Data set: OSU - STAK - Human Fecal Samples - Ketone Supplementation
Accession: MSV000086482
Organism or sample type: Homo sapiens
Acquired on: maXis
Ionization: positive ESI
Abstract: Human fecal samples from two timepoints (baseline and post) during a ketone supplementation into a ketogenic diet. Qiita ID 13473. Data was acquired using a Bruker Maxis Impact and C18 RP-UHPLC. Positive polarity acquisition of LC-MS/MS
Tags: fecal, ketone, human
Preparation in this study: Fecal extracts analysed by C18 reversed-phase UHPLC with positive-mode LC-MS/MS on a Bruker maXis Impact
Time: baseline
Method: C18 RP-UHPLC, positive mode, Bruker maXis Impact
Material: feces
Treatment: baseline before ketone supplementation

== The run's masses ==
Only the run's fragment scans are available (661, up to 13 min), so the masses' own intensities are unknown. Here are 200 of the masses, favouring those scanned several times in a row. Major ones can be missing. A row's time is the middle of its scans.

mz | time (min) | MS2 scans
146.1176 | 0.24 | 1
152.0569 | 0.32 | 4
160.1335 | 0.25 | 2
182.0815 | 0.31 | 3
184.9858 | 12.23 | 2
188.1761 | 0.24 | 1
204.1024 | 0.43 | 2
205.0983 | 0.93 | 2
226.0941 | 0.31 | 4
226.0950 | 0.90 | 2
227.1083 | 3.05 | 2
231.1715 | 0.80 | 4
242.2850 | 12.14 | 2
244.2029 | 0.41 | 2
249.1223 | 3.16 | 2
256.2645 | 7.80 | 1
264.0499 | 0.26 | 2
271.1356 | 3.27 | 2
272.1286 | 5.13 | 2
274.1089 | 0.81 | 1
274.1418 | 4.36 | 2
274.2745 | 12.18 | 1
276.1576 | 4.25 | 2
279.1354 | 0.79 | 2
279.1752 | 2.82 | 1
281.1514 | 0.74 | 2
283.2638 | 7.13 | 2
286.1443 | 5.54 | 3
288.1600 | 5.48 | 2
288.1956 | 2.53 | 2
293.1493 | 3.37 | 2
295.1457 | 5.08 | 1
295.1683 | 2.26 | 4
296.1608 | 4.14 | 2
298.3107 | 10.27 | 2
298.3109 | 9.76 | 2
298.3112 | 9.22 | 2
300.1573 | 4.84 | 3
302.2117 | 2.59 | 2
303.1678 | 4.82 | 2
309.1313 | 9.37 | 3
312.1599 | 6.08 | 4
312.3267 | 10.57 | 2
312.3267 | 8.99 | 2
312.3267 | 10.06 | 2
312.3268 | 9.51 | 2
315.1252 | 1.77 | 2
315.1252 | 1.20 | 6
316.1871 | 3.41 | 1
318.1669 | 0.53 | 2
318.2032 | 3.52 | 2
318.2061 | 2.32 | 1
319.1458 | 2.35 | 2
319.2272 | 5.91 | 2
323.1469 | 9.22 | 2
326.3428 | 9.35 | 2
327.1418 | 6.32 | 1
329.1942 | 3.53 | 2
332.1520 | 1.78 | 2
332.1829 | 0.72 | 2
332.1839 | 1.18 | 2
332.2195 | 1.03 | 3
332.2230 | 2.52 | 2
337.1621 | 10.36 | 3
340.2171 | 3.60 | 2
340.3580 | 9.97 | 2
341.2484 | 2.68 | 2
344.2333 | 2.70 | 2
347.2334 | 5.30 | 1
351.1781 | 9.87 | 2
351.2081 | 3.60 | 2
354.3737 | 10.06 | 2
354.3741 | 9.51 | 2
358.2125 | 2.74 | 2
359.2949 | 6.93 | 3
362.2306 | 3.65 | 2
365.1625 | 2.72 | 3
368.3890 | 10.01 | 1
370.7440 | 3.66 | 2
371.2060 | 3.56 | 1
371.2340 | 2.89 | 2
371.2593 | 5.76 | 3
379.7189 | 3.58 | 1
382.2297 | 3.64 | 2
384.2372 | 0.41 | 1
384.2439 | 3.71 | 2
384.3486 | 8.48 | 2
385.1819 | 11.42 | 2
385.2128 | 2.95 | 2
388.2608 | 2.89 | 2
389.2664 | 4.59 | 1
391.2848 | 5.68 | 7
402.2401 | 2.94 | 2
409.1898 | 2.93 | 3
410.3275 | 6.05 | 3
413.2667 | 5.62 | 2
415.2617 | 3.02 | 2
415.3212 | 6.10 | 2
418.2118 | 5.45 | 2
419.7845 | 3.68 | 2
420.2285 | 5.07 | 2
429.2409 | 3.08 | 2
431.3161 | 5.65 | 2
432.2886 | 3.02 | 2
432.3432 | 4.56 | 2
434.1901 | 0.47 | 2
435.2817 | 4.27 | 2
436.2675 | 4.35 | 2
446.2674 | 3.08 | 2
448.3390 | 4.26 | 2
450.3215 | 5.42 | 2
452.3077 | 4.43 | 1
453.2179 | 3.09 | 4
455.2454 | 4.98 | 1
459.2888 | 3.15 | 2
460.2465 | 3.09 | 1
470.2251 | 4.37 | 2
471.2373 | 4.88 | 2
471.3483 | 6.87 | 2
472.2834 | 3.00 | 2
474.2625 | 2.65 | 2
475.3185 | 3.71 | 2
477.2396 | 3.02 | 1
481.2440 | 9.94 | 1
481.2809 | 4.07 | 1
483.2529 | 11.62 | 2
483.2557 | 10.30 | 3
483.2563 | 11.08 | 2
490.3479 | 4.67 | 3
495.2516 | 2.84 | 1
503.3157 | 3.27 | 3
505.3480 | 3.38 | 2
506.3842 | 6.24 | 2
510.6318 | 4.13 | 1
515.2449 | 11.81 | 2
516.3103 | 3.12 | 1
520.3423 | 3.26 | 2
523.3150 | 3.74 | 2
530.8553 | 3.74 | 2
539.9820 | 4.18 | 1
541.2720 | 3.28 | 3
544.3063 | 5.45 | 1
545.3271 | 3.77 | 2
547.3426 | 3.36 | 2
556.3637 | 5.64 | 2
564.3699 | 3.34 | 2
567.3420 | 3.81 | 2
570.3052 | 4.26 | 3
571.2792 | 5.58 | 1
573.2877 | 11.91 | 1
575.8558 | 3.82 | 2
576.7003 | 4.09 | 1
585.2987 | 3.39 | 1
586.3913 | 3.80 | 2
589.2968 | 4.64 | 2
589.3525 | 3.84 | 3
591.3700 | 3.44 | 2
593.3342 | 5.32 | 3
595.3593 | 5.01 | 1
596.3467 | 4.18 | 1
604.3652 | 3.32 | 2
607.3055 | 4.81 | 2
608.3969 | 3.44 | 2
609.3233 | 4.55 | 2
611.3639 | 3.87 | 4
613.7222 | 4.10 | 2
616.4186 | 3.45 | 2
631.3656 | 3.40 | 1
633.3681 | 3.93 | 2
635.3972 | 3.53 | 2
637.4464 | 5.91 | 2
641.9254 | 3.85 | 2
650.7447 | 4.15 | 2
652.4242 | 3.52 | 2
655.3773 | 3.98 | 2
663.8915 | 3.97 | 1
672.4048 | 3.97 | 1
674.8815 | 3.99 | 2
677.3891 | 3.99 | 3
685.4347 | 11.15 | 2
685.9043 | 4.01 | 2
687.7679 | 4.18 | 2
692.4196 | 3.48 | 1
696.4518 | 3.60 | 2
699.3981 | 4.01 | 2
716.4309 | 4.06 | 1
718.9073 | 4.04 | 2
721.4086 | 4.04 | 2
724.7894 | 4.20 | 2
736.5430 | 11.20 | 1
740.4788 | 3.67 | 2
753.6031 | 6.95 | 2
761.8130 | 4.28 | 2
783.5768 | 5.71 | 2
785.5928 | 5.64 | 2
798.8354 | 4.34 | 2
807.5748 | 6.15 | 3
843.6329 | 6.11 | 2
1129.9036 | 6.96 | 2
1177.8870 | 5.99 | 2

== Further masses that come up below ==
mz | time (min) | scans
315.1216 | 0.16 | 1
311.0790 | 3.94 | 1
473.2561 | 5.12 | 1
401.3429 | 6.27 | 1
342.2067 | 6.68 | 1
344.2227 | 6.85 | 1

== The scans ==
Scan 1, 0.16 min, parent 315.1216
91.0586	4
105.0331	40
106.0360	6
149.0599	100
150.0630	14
[M+H]+ of C18H18O5, probably Diethylene glycol dibenzoate, O=C(OCCOCCOC(=O)c1ccccc1)c1ccccc1.
Possible structures for C18H18O5 [M+H]+ (probability): Diethylene glycol dibenzoate, O=C(OCCOCCOC(=O)c1ccccc1)c1ccccc1, p=0.84; not listed, p=0.16
Fragment ions: m/z 105.0331 C7H5O+ benzoyl; m/z 149.0599 C9H9O2+

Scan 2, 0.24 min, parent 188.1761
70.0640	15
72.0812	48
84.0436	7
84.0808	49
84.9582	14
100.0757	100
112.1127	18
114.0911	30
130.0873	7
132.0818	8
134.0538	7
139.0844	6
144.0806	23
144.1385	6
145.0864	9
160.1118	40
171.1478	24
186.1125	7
Tentatively N1-Acetylspermidine, CC(=O)NCCCNCCCCN or a related isomer (C9H21N3O, [M+H]+).
Possible structures for C9H21N3O [M+H]+ (probability): N1-Acetylspermidine, CC(=O)NCCCNCCCCN, p=0.28; N8-Acetylspermidine, CC(=O)NCCCCNCCCN, p=0.06; not listed, p=0.66
Fragment ions: m/z 70.0640 C4H8N+; m/z 72.0812 C4H10N+; m/z 84.0436 C4H6NO+; m/z 84.0808 C5H10N+; m/z 100.0757 C5H10NO+ (C4H12N2 lost); m/z 112.1127 C7H14N+ (C2H8N2O lost); m/z 114.0911 C6H12NO+ (C3H10N2 lost); m/z 144.1385 C8H18NO+ (CH4N2 lost); m/z 171.1478 C9H19N2O+ (NH3 lost)

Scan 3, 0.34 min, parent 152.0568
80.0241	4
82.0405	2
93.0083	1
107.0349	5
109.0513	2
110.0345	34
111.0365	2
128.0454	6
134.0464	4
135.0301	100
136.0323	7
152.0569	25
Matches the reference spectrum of guanine. Formula C5H5N5O, ion [M+H]+, structure n1c[nH]c2c(=O)nc(N)[nH]c12. Belongs to Organoheterocyclic compounds > Imidazopyrimidines.
Fragment ions: m/z 109.0513 C4H5N4+ (HNCO lost); m/z 110.0345 C4H4N3O+ (CH2N2 lost); m/z 134.0464 C5H4N5+ (H2O lost); m/z 135.0301 C5H3N4O+ (NH3 lost); m/z 152.0569 C5H6N5O+ precursor

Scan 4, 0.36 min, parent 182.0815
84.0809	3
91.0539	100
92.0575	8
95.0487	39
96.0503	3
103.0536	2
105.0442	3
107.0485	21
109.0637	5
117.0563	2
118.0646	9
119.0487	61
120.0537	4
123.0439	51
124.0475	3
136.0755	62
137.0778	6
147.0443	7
Level 2: Tyrosine | C9H11NO3 | [M+H]+ | NC(Cc1ccc(O)cc1)C(=O)O. Compound class: Organic acids and derivatives > Carboxylic acids and derivatives.
Fragment ions: m/z 91.0539 C7H7+ benzyl/tropylium; m/z 95.0487 C6H7O+ (C3H5NO2 lost); m/z 103.0536 C8H7+ (CH5NO3 lost); m/z 107.0485 C7H7O+ hydroxybenzyl; m/z 109.0637 C7H9O+ (C2H3NO2 lost); m/z 118.0646 C8H8N+ (CH2O2 + H2O lost); m/z 119.0487 C8H7O+ (CH5NO2 lost); m/z 123.0439 C7H7O2+ (C2H5NO lost); m/z 136.0755 C8H10NO+ tyrosine immonium; m/z 147.0443 C9H7O2+ (H2O + NH3 lost)

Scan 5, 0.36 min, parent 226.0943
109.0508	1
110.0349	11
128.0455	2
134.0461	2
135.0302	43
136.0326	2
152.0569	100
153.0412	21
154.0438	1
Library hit: Acyclovir; C8H11N5O3; [M+H]+; Nc1nc2c(ncn2COCCO)c(=O)[nH]1. Class: Organoheterocyclic compounds > Imidazopyrimidines.
Fragment ions: m/z 109.0508 C4H5N4+; m/z 110.0349 C4H4N3O+; m/z 128.0455 C4H6N3O2+ (C4H6N2O lost); m/z 134.0461 C5H4N5+ (C3H8O3 lost); m/z 135.0302 C5H3N4O+ (C3H9NO2 lost); m/z 152.0569 C5H6N5O+ protonated guanine; m/z 153.0412 C5H5N4O2+ (C3H7NO lost)

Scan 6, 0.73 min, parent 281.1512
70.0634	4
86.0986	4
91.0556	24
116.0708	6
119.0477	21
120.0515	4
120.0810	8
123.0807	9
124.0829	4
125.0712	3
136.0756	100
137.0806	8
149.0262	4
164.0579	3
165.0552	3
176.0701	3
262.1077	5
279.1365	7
Formula C14H20N2O4, ion [M+H]+. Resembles Tyrosyl-Valine (C(NC(=O)C(N)Cc1ccc(O)cc1)(C(=O)O)C(C)C) but not peak for peak; possibly an isomer. (Organic acids and derivatives > Carboxylic acids and derivatives).
Fragment ions: m/z 116.0708 C5H10NO2+; m/z 123.0807 C8H11O+; m/z 136.0756 C8H10NO+; m/z 165.0552 C9H9O3+

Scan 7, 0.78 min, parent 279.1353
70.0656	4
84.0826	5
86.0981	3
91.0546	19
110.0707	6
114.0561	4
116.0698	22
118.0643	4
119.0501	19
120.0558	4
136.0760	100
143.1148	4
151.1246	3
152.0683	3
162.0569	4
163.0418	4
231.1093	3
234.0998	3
tyrosyl-proline, NC(Cc1ccc(O)cc1)C(=O)N1CCCC1C(=O)O or a close isomer (C14H18N2O4, [M+H]+). Likely class: Carboxylic acids and derivatives.
Fragment ions: m/z 70.0656 C4H8N+; m/z 91.0546 C7H7+; m/z 116.0698 C5H10NO2+; m/z 136.0760 C8H10NO+

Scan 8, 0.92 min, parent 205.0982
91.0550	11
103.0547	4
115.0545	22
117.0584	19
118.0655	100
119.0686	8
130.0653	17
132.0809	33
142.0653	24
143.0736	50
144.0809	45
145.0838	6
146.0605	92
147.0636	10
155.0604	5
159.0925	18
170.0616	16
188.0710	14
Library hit: Tryptophan; C11H12N2O2; [M+H]+; NC(Cc1c[nH]c2ccccc12)C(=O)O. Class: Indoles and derivatives.
Fragment ions: m/z 91.0550 C7H7+; m/z 115.0545 C9H7+ (C2H6N2O2 lost); m/z 118.0655 C8H8N+ (C3H5NO2 lost); m/z 130.0653 C9H8N+ indolylmethyl (quinolinium); m/z 132.0809 C9H10N+ (C2H3NO2 lost); m/z 142.0653 C10H8N+ (CH5NO2 lost); m/z 143.0736 C10H9N+•; m/z 144.0809 C10H10N+ (CH3NO2 lost); m/z 146.0605 C9H8NO+ (C2H5NO lost); m/z 188.0710 C11H10NO2+ (NH3 lost)

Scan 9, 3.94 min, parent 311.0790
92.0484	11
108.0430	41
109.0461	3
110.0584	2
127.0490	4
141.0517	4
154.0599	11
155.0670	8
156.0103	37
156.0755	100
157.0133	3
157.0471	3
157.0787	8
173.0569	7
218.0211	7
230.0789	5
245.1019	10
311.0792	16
[M+H]+ of C12H14N4O4S, probably Sulfadimethoxine, COc1cc(NS(=O)(=O)c2ccc(N)cc2)nc(OC)n1. Likely class: Benzene and substituted derivatives.
Possible structures for C12H14N4O4S [M+H]+ (probability): Sulfadimethoxine, COc1cc(NS(=O)(=O)c2ccc(N)cc2)nc(OC)n1, p=0.79; sulphamoprine, COc1cc(OC)nc(NS(=O)(=O)c2ccc(N)cc2)n1, p=0.09; Sulfadoxine, COc1ncnc(NS(=O)(=O)c2ccc(N)cc2)c1OC, p=0.05; not listed, p=0.07
Fragment ions: m/z 92.0484 C6H6N+; m/z 154.0599 C6H8N3O2+; m/z 156.0103 C6H6NO2S+; m/z 156.0755 C6H10N3O2+; m/z 218.0211 C6H8N3O4S+ (C6H7N lost); m/z 245.1019 C12H13N4O2+ (H2O2S lost); m/z 311.0792 C12H15N4O4S+ precursor

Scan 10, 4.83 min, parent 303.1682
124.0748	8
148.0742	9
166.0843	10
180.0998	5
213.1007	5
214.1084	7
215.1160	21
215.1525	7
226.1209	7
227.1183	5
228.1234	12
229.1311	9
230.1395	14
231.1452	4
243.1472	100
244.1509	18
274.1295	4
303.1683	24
Tentatively CCC1=C(C)C(=O)NC1=Cc1[nH]c(C)c(CCC(=O)O)c1C or a related isomer (C17H22N2O3, [M+H]+). Likely class: Tetrapyrroles and derivatives.
Possible structures for C17H22N2O3 [M+H]+ (probability): CCC1=C(C)C(=O)NC1=Cc1[nH]c(C)c(CCC(=O)O)c1C, p=0.29; CCC1=C(CC)C(=Cc2[nH]cc(CCC(=O)O)c2C)NC1=O, p=0.05; CCC1=C(C)C(=O)NC1=Cc1cc(C)c(CCCC(=O)O)[nH]1, p=0.04; not listed, p=0.62
Fragment ions: m/z 124.0748 C7H10NO+; m/z 148.0742 C9H10NO+; m/z 213.1007 C13H13N2O+ (C4H10O2 lost); m/z 215.1160 C13H15N2O+ (C4H8O2 lost); m/z 215.1525 C14H19N2+ (C3H4O3 lost); m/z 226.1209 C15H16NO+ (C2H7NO2 lost); m/z 227.1183 C14H15N2O+ (C3H8O2 lost); m/z 230.1395 C14H18N2O+•; m/z 243.1472 C15H19N2O+ (C2H4O2 lost); m/z 303.1683 C17H23N2O3+ precursor

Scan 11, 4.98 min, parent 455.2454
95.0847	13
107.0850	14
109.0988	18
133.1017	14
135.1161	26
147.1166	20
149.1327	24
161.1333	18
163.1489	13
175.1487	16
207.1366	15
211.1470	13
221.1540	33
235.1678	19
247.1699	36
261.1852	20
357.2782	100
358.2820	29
Likely CC(CCC(=O)O)C1CCC2C3CCC4CC(OS(=O)(=O)O)CCC4(C)C3CC(O)C12C or a close isomer (C24H40O7S, [M+H-H2O]+). Likely class: Steroids and steroid derivatives.
Possible structures for C24H40O7S [M+H-H2O]+ (probability): CC(CCC(=O)O)C1CCC2C3CCC4CC(OS(=O)(=O)O)CCC4(C)C3CC(O)C12C, p=0.18; deoxycholic acid sulfate, CC(CCC(=O)OS(=O)(=O)O)C1CCC2C3C(O)CC4CCCCC4(C)C3CC(O)C12C, p=0.03; not listed, p=0.79
Fragment ions: m/z 95.0847 C7H11+; m/z 107.0850 C8H11+; m/z 133.1017 C10H13+; m/z 135.1161 C10H15+; m/z 147.1166 C11H15+; m/z 149.1327 C11H17+; m/z 161.1333 C12H17+; m/z 163.1489 C12H19+; m/z 175.1487 C13H19+; m/z 207.1366 C13H19O2+; m/z 211.1470 C16H19+; m/z 221.1540 C14H21O2+; m/z 235.1678 C15H23O2+; m/z 247.1699 C16H23O2+; m/z 261.1852 C17H25O2+; m/z 357.2782 C24H37O2+ (H2O4S lost)

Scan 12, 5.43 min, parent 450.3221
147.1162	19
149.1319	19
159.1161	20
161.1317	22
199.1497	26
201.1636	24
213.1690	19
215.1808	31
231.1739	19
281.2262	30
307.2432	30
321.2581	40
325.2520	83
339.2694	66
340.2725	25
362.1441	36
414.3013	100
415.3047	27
Formula C26H43NO5, ion [M+H]+. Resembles glycodeoxycholic acid (CC(CCC(=O)NCC(=O)O)C1CCC2C3CCC4CC(O)CCC4(C)C3CC(O)C12C) but not peak for peak; possibly an isomer. Could also be Glycoursodeoxycholic acid (CC(CCC(=O)NCC(=O)O)C1CCC2C3C(O)CC4CC(O)CCC4(C)C3CCC12C). Compound class: Lipids and lipid-like molecules / Steroids and steroid derivatives.
Fragment ions: m/z 147.1162 C11H15+; m/z 149.1319 C11H17+; m/z 159.1161 C12H15+; m/z 161.1317 C12H17+; m/z 201.1636 C15H21+; m/z 231.1739 C16H23O+; m/z 321.2581 C24H33+; m/z 339.2694 C24H35O+; m/z 414.3013 C26H40NO3+ (2 H2O lost)

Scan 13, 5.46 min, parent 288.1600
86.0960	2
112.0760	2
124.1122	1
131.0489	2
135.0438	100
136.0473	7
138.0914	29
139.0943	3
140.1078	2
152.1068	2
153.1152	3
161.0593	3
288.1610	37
Putatively Piperanine (C17H21NO3, [M+H]+): O=C(C=CCCc1ccc2c(c1)OCO2)N1CCCCC1. Compound class: Benzodioxoles.
Fragment ions: m/z 124.1122 C8H14N+; m/z 131.0489 C9H7O+; m/z 135.0438 C8H7O2+ methylenedioxybenzyl or methoxybenzoyl; m/z 138.0914 C8H12NO+; m/z 140.1078 C8H14NO+; m/z 152.1068 C9H14NO+; m/z 161.0593 C10H9O2+; m/z 288.1610 C17H22NO3+ precursor

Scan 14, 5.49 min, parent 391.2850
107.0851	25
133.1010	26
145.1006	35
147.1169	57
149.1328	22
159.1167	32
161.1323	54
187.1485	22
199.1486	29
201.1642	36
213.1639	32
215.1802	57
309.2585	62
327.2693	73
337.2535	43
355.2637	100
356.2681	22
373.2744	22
Putatively 12-Ketolithocholic acid (C24H38O4, [M+H]+): CC(CCC(=O)O)C1CCC2C3CCC4CC(O)CCC4(C)C3CC(=O)C12C. (Steroids and steroid derivatives).
Fragment ions: m/z 107.0851 C8H11+; m/z 133.1010 C10H13+; m/z 145.1006 C11H13+; m/z 147.1169 C11H15+; m/z 149.1328 C11H17+; m/z 159.1167 C12H15+; m/z 161.1323 C12H17+; m/z 187.1485 C14H19+; m/z 199.1486 C15H19+; m/z 201.1642 C15H21+; m/z 213.1639 C16H21+; m/z 215.1802 C16H23+; m/z 309.2585 C23H33+; m/z 327.2693 C23H35O+ (CH2O2 + H2O lost); m/z 337.2535 C24H33O+ (3 H2O lost); m/z 355.2637 C24H35O2+ (2 H2O lost); m/z 373.2744 C24H37O3+ (H2O lost)

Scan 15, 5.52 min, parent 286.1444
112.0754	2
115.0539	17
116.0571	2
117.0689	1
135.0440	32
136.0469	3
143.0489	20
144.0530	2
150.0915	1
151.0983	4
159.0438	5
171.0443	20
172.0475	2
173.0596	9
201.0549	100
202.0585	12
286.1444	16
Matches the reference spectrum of Piperine. Formula C17H19NO3, ion [M+H]+, structure O=C(C=CC=Cc1ccc2c(c1)OCO2)N1CCCCC1. Compound class: Alkaloids and derivatives.
Fragment ions: m/z 112.0754 C6H10NO+; m/z 115.0539 C9H7+; m/z 117.0689 C9H9+; m/z 135.0440 C8H7O2+; m/z 143.0489 C10H7O+; m/z 150.0915 C9H12NO+; m/z 159.0438 C10H7O2+; m/z 171.0443 C11H7O2+; m/z 173.0596 C11H9O2+; m/z 201.0549 C12H9O3+ (C5H11N lost); m/z 286.1444 C17H20NO3+ precursor

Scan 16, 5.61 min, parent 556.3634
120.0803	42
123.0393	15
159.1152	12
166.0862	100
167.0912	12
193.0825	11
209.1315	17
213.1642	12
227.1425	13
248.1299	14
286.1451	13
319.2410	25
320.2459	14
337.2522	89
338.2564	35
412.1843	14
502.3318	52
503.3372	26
Tentative: Phe-CA (C33H49NO6, [M+H]+), CC(CCC(=O)NC(Cc1ccccc1)C(=O)O)C1CCC2C3C(O)CC4CC(O)CCC4(C)C3CC(O)C12C, or a close isomer.
Fragment ions: m/z 120.0803 C8H10N+; m/z 166.0862 C9H12NO2+; m/z 209.1315 C16H17+; m/z 213.1642 C16H21+; m/z 227.1425 C16H19O+; m/z 319.2410 C24H31+; m/z 337.2522 C24H33O+; m/z 502.3318 C33H44NO3+ (3 H2O lost); m/z 503.3372 C30H47O6+ (C3H3N lost)

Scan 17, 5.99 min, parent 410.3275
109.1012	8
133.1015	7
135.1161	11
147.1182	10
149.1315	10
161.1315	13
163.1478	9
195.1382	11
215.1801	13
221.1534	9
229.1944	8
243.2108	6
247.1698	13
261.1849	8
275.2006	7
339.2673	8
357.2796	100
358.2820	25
C24H40O4, [M+NH4]+: Deoxycholic acid or an isomer (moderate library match). CC(CCC(=O)O)C1CCC2C3CCC4CC(O)CCC4(C)C3CC(O)C12C Alternative with the same formula: ChenoDeoxyCholic acid (CC(CCC(=O)O)C1CCC2C3C(O)CC4CC(O)CCC4(C)C3CCC12C). Belongs to Steroids and steroid derivatives.
Fragment ions: m/z 109.1012 C8H13+; m/z 133.1015 C10H13+; m/z 135.1161 C10H15+; m/z 149.1315 C11H17+; m/z 161.1315 C12H17+; m/z 163.1478 C12H19+; m/z 195.1382 C12H19O2+; m/z 215.1801 C16H23+; m/z 221.1534 C14H21O2+; m/z 339.2673 C24H35O+; m/z 357.2796 C24H37O2+ (2 H2O + NH3 lost)

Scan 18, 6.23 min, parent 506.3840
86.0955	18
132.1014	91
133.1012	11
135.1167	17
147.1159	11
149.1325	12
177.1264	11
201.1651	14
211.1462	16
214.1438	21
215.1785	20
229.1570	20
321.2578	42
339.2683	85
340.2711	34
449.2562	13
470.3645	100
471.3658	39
Likely leucinodeoxycholic acid, CC(C)CC(NC(=O)CCC(C)C1CCC2C3CCC4CC(O)CCC4(C)C3CC(O)C12C)C(=O)O or a close isomer (C30H51NO5, [M+H]+). Likely class: Steroids and steroid derivatives.
Fragment ions: m/z 86.0955 C5H12N+; m/z 132.1014 C6H14NO2+; m/z 133.1012 C10H13+; m/z 135.1167 C10H15+; m/z 147.1159 C11H15+; m/z 149.1325 C11H17+; m/z 177.1264 C12H17O+; m/z 214.1438 C11H20NO3+; m/z 215.1785 C16H23+; m/z 229.1570 C16H21O+; m/z 470.3645 C30H48NO3+ (2 H2O lost)

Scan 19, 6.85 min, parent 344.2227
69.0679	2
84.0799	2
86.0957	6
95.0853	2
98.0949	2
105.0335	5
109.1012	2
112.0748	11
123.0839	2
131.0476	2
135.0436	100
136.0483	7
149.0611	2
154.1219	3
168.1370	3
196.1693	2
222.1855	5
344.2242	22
C21H29NO3, seen as [M+H]+. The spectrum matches Piperolein B, O=C(CCCCCCC=Cc1ccc2c(c1)OCO2)N1CCCCC1 (MSI level 2). Class: Organoheterocyclic compounds / Benzodioxoles.
Fragment ions: m/z 84.0799 C5H10N+ tetrahydropyridinium (piperidine type); m/z 86.0957 C5H12N+; m/z 95.0853 C7H11+; m/z 112.0748 C6H10NO+; m/z 135.0436 C8H7O2+; m/z 154.1219 C9H16NO+; m/z 168.1370 C10H18NO+; m/z 222.1855 C14H24NO+; m/z 344.2242 C21H30NO3+ precursor

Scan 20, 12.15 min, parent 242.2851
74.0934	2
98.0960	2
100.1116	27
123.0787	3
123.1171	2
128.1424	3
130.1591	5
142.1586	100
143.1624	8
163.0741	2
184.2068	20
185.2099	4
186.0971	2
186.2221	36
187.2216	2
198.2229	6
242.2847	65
Best structure, with high confidence: Tetrabutylammonium, CCCC[N+](CCCC)(CCCC)CCCC (C16H36N, [M]+). Likely class: Organonitrogen compounds.
Possible structures for C16H36N [M]+ (probability): Tetrabutylammonium, CCCC[N+](CCCC)(CCCC)CCCC, p=0.97; not listed, p=0.03
Fragment ions: m/z 100.1116 C6H14N+; m/z 130.1591 C8H20N+; m/z 142.1586 C9H20N+; m/z 184.2068 C12H26N+ (C4H10 lost); m/z 186.2221 C12H28N+ (C4H8 lost); m/z 242.2847 C16H36N+ precursor

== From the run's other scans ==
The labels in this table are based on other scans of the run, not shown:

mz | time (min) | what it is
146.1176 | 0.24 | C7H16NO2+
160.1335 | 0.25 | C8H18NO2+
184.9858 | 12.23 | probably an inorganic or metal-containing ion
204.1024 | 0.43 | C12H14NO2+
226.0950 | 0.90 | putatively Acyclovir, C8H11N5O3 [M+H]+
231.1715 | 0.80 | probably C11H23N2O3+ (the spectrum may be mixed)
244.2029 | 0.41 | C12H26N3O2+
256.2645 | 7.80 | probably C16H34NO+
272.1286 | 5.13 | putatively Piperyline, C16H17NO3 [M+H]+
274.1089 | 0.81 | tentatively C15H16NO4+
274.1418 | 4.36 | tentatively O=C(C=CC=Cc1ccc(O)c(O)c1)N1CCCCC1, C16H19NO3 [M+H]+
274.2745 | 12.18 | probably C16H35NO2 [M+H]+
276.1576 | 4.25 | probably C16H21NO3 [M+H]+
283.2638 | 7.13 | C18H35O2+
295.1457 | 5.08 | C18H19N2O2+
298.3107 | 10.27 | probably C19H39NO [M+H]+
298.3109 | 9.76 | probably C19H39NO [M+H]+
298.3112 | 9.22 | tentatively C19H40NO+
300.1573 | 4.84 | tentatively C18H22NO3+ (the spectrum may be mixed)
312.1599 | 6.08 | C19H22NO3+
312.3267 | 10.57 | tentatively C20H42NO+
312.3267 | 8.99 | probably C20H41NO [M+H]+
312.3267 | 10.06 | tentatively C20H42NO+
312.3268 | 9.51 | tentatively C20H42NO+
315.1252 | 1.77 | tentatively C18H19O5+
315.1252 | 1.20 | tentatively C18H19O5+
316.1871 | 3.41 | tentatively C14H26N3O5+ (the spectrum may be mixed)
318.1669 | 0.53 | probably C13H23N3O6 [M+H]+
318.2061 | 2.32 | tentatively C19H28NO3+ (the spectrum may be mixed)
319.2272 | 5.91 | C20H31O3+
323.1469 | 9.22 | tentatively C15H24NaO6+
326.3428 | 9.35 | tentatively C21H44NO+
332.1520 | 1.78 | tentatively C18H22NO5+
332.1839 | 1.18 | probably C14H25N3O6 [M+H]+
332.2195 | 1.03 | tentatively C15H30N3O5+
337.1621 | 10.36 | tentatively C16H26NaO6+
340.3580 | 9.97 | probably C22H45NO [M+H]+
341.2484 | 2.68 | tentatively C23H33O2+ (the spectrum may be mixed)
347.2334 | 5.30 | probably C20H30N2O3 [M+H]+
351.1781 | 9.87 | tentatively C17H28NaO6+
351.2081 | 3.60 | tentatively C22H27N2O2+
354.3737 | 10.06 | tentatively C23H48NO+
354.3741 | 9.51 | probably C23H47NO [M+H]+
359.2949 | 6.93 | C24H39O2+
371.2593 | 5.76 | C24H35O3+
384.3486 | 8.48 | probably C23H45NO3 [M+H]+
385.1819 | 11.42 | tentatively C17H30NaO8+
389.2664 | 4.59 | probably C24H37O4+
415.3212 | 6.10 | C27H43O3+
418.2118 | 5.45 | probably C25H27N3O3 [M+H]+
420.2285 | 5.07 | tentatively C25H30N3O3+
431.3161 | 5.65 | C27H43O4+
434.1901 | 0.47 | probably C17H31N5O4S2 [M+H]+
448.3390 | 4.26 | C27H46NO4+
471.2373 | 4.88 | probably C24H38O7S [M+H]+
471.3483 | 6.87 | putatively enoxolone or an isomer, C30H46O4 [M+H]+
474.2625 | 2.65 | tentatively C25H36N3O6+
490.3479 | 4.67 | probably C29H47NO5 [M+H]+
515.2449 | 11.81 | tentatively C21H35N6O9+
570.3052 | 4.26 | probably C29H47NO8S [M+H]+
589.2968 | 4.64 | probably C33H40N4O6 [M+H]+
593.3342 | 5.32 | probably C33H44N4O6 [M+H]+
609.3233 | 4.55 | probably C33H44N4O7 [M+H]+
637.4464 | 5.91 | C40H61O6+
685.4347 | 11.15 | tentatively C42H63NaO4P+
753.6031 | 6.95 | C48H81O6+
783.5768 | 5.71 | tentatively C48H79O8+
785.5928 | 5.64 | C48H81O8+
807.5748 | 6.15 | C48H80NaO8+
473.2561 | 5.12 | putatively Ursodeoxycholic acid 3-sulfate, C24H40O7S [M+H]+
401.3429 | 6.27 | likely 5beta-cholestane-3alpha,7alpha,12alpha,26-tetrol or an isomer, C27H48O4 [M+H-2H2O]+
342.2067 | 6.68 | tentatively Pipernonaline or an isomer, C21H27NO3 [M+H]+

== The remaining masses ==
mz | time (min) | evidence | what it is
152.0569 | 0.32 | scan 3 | putatively guanine, C5H5N5O [M+H]+
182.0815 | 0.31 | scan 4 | putatively Tyrosine, C9H11NO3 [M+H]+
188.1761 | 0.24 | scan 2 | tentatively N1-Acetylspermidine or an isomer, C9H21N3O [M+H]+
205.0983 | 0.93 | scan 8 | putatively Tryptophan, C11H12N2O2 [M+H]+
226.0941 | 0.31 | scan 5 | putatively Acyclovir, C8H11N5O3 [M+H]+
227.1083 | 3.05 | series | likely a PEG-type polymer or detergent, in a series 44.026 Da apart in neutral mass
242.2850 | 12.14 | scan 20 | Tetrabutylammonium, C16H36N [M]+, usually a lab contaminant
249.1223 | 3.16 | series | likely a PEG-type polymer or detergent, in a series 44.026 Da apart in neutral mass
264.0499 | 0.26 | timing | probably [M+K]+ of the molecule that gives 226.0941 (putatively Acyclovir)
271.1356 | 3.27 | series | likely a PEG-type polymer or detergent, in a series 44.026 Da apart in neutral mass
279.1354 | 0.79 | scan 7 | tyrosyl-proline or an isomer, C14H18N2O4 [M+H]+
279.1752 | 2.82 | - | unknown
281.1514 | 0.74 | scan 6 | tentatively Tyrosyl-Valine or an isomer, C14H20N2O4 [M+H]+
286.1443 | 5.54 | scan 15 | putatively Piperine, C17H19NO3 [M+H]+
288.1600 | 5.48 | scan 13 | putatively Piperanine, C17H21NO3 [M+H]+
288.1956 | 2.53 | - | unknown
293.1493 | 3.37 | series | likely a PEG-type polymer or detergent, in a series 44.026 Da apart in neutral mass
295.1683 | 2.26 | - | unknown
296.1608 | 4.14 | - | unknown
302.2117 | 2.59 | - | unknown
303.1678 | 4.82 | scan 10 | tentatively CCC1=C(C)C(=O)NC1=Cc1[nH]c(C)c(CCC(=O)O)c1C or an isomer, C17H22N2O3 [M+H]+
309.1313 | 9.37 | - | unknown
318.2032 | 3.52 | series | likely a PEG-type polymer or detergent, in a series 44.026 Da apart in neutral mass
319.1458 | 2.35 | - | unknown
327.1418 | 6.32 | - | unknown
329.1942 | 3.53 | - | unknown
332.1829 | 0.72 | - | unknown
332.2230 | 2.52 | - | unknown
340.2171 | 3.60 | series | likely a PEG-type polymer or detergent, in a series 44.026 Da apart in neutral mass
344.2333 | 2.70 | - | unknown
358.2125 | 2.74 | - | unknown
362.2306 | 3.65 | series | likely a PEG-type polymer or detergent, in a series 44.026 Da apart in neutral mass
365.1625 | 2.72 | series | likely a PEG-type polymer or detergent, in a series 44.026 Da apart in neutral mass
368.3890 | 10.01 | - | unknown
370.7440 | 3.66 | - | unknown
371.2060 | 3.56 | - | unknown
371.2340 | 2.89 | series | likely a PEG-type polymer or detergent, in a series 44.026 Da apart in neutral mass
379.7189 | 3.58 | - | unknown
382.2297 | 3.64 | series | likely a PEG-type polymer or detergent, in a series 44.026 Da apart in neutral mass
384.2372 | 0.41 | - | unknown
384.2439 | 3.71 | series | likely a PEG-type polymer or detergent, in a series 44.026 Da apart in neutral mass
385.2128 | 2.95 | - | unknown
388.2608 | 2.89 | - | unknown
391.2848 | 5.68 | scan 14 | putatively 12-Ketolithocholic acid, C24H38O4 [M+H]+
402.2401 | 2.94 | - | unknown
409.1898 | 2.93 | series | likely a PEG-type polymer or detergent, in a series 44.026 Da apart in neutral mass
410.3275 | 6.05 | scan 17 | tentatively Deoxycholic acid or an isomer, C24H40O4 [M+NH4]+
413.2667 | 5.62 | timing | probably [M+Na]+ of the molecule that gives 391.2848 (putatively 12-Ketolithocholic acid)
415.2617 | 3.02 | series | likely a PEG-type polymer or detergent, in a series 44.026 Da apart in neutral mass
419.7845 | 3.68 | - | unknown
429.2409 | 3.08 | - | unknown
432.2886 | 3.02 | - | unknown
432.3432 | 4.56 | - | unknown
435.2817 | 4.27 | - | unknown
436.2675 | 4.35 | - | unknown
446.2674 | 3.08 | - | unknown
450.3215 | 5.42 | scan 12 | tentatively glycodeoxycholic acid or an isomer, C26H43NO5 [M+H]+
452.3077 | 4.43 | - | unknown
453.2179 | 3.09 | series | likely a PEG-type polymer or detergent, in a series 44.026 Da apart in neutral mass
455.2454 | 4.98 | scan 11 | likely CC(CCC(=O)O)C1CCC2C3CCC4CC(OS(=O)(=O)O)CCC4(C)C3CC(O)C12C or an isomer, C24H40O7S [M+H-H2O]+
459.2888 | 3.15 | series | likely a PEG-type polymer or detergent, in a series 44.026 Da apart in neutral mass
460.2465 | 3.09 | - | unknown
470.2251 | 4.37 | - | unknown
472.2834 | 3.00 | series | likely a PEG-type polymer or detergent, in a series 44.026 Da apart in neutral mass
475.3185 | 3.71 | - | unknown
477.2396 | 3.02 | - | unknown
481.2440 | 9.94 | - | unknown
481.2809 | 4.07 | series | likely a PEG-type polymer or detergent, in a series 44.026 Da apart in neutral mass
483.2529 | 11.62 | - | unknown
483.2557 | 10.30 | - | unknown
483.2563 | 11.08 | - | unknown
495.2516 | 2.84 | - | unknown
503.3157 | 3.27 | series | likely a PEG-type polymer or detergent, in a series 44.026 Da apart in neutral mass
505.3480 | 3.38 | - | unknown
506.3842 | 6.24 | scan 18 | likely leucinodeoxycholic acid or an isomer, C30H51NO5 [M+H]+
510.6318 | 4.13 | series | likely a PEG-type polymer or detergent, in a series 44.026 Da apart in neutral mass
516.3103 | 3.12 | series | likely a PEG-type polymer or detergent, in a series 44.026 Da apart in neutral mass
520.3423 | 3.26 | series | likely a PEG-type polymer or detergent, in a series 44.026 Da apart in neutral mass
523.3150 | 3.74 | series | likely a PEG-type polymer or detergent, in a series 44.026 Da apart in neutral mass
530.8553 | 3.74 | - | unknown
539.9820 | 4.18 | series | likely a PEG-type polymer or detergent, in a series 44.026 Da apart in neutral mass
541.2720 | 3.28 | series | likely a PEG-type polymer or detergent, in a series 44.026 Da apart in neutral mass
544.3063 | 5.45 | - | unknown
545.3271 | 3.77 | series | likely a PEG-type polymer or detergent, in a series 44.026 Da apart in neutral mass
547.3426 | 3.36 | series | likely a PEG-type polymer or detergent, in a series 44.026 Da apart in neutral mass
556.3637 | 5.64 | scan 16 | tentatively Phe-CA or an isomer, C33H49NO6 [M+H]+
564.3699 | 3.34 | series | likely a PEG-type polymer or detergent, in a series 44.026 Da apart in neutral mass
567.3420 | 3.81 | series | likely a PEG-type polymer or detergent, in a series 44.026 Da apart in neutral mass
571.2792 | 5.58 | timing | probably [2M+H]+ of the molecule that gives 286.1443 (putatively Piperine)
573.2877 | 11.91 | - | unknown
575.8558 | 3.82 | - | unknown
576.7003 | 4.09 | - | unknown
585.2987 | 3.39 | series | likely a PEG-type polymer or detergent, in a series 44.026 Da apart in neutral mass
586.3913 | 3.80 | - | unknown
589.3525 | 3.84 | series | likely a PEG-type polymer or detergent, in a series 44.026 Da apart in neutral mass
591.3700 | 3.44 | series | likely a PEG-type polymer or detergent, in a series 44.026 Da apart in neutral mass
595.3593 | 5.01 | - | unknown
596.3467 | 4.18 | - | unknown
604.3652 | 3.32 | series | likely a PEG-type polymer or detergent, in a series 44.026 Da apart in neutral mass
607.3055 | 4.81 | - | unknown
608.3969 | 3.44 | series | likely a PEG-type polymer or detergent, in a series 44.026 Da apart in neutral mass
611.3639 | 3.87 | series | likely a PEG-type polymer or detergent, in a series 44.026 Da apart in neutral mass
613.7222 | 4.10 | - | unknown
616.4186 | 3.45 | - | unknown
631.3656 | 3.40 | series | likely a PEG-type polymer or detergent, in a series 44.026 Da apart in neutral mass
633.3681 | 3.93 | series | likely a PEG-type polymer or detergent, in a series 44.026 Da apart in neutral mass
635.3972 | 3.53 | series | likely a PEG-type polymer or detergent, in a series 44.026 Da apart in neutral mass
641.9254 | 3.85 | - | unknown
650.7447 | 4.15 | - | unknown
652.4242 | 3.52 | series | likely a PEG-type polymer or detergent, in a series 44.026 Da apart in neutral mass
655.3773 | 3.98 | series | likely a PEG-type polymer or detergent, in a series 44.026 Da apart in neutral mass
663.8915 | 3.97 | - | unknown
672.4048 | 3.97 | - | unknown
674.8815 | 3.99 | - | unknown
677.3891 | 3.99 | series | likely a PEG-type polymer or detergent, in a series 44.026 Da apart in neutral mass
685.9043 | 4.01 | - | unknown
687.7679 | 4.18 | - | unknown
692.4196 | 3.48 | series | likely a PEG-type polymer or detergent, in a series 44.026 Da apart in neutral mass
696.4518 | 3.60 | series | likely a PEG-type polymer or detergent, in a series 44.026 Da apart in neutral mass
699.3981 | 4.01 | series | likely a PEG-type polymer or detergent, in a series 44.026 Da apart in neutral mass
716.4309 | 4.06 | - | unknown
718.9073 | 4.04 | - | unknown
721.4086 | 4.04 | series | likely a PEG-type polymer or detergent, in a series 44.026 Da apart in neutral mass
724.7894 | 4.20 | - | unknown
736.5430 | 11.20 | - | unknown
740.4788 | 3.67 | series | likely a PEG-type polymer or detergent, in a series 44.026 Da apart in neutral mass
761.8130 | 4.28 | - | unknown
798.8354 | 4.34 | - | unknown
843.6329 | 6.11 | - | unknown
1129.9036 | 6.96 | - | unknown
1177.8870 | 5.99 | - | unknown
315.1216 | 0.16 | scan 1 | likely Diethylene glycol dibenzoate, C18H18O5 [M+H]+, usually a lab contaminant
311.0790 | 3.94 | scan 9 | likely Sulfadimethoxine, C12H14N4O4S [M+H]+, often an added standard
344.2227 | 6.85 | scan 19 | putatively Piperolein B, C21H29NO3 [M+H]+

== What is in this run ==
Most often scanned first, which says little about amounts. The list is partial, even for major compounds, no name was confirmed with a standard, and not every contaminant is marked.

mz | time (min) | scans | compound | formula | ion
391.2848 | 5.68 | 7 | putatively 12-Ketolithocholic acid | C24H38O4 | [M+H]+
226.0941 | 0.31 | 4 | putatively Acyclovir | C8H11N5O3 | [M+H]+
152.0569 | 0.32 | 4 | putatively guanine | C5H5N5O | [M+H]+
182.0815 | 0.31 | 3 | putatively Tyrosine | C9H11NO3 | [M+H]+
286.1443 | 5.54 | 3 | putatively Piperine | C17H19NO3 | [M+H]+
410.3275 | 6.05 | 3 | tentatively Deoxycholic acid or an isomer | C24H40O4 | [M+NH4]+
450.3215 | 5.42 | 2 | tentatively glycodeoxycholic acid or an isomer | C26H43NO5 | [M+H]+
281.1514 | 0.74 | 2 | tentatively Tyrosyl-Valine or an isomer | C14H20N2O4 | [M+H]+
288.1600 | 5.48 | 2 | putatively Piperanine | C17H21NO3 | [M+H]+
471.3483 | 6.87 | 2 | putatively enoxolone or an isomer | C30H46O4 | [M+H]+
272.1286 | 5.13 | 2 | putatively Piperyline | C16H17NO3 | [M+H]+
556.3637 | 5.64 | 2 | tentatively Phe-CA or an isomer | C33H49NO6 | [M+H]+
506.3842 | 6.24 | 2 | likely leucinodeoxycholic acid or an isomer | C30H51NO5 | [M+H]+
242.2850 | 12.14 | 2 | Tetrabutylammonium, usually a lab contaminant | C16H36N | [M]+
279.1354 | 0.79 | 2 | tyrosyl-proline or an isomer | C14H18N2O4 | [M+H]+
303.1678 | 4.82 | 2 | tentatively CCC1=C(C)C(=O)NC1=Cc1[nH]c(C)c(CCC(=O)O)c1C or an isomer | C17H22N2O3 | [M+H]+
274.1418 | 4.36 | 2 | tentatively O=C(C=CC=Cc1ccc(O)c(O)c1)N1CCCCC1 | C16H19NO3 | [M+H]+
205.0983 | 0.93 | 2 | putatively Tryptophan | C11H12N2O2 | [M+H]+
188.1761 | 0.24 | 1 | tentatively N1-Acetylspermidine or an isomer | C9H21N3O | [M+H]+
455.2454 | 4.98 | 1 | likely CC(CCC(=O)O)C1CCC2C3CCC4CC(OS(=O)(=O)O)CCC4(C)C3CC(O)C12C or an isomer | C24H40O7S | [M+H-H2O]+
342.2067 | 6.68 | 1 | tentatively Pipernonaline or an isomer | C21H27NO3 | [M+H]+
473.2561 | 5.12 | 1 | putatively Ursodeoxycholic acid 3-sulfate | C24H40O7S | [M+H]+
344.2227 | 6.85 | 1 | putatively Piperolein B | C21H29NO3 | [M+H]+
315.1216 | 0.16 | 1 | likely Diethylene glycol dibenzoate, usually a lab contaminant | C18H18O5 | [M+H]+
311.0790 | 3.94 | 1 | likely Sulfadimethoxine, often an added standard | C12H14N4O4S | [M+H]+
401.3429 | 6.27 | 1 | likely 5beta-cholestane-3alpha,7alpha,12alpha,26-tetrol or an isomer | C27H48O4 | [M+H-2H2O]+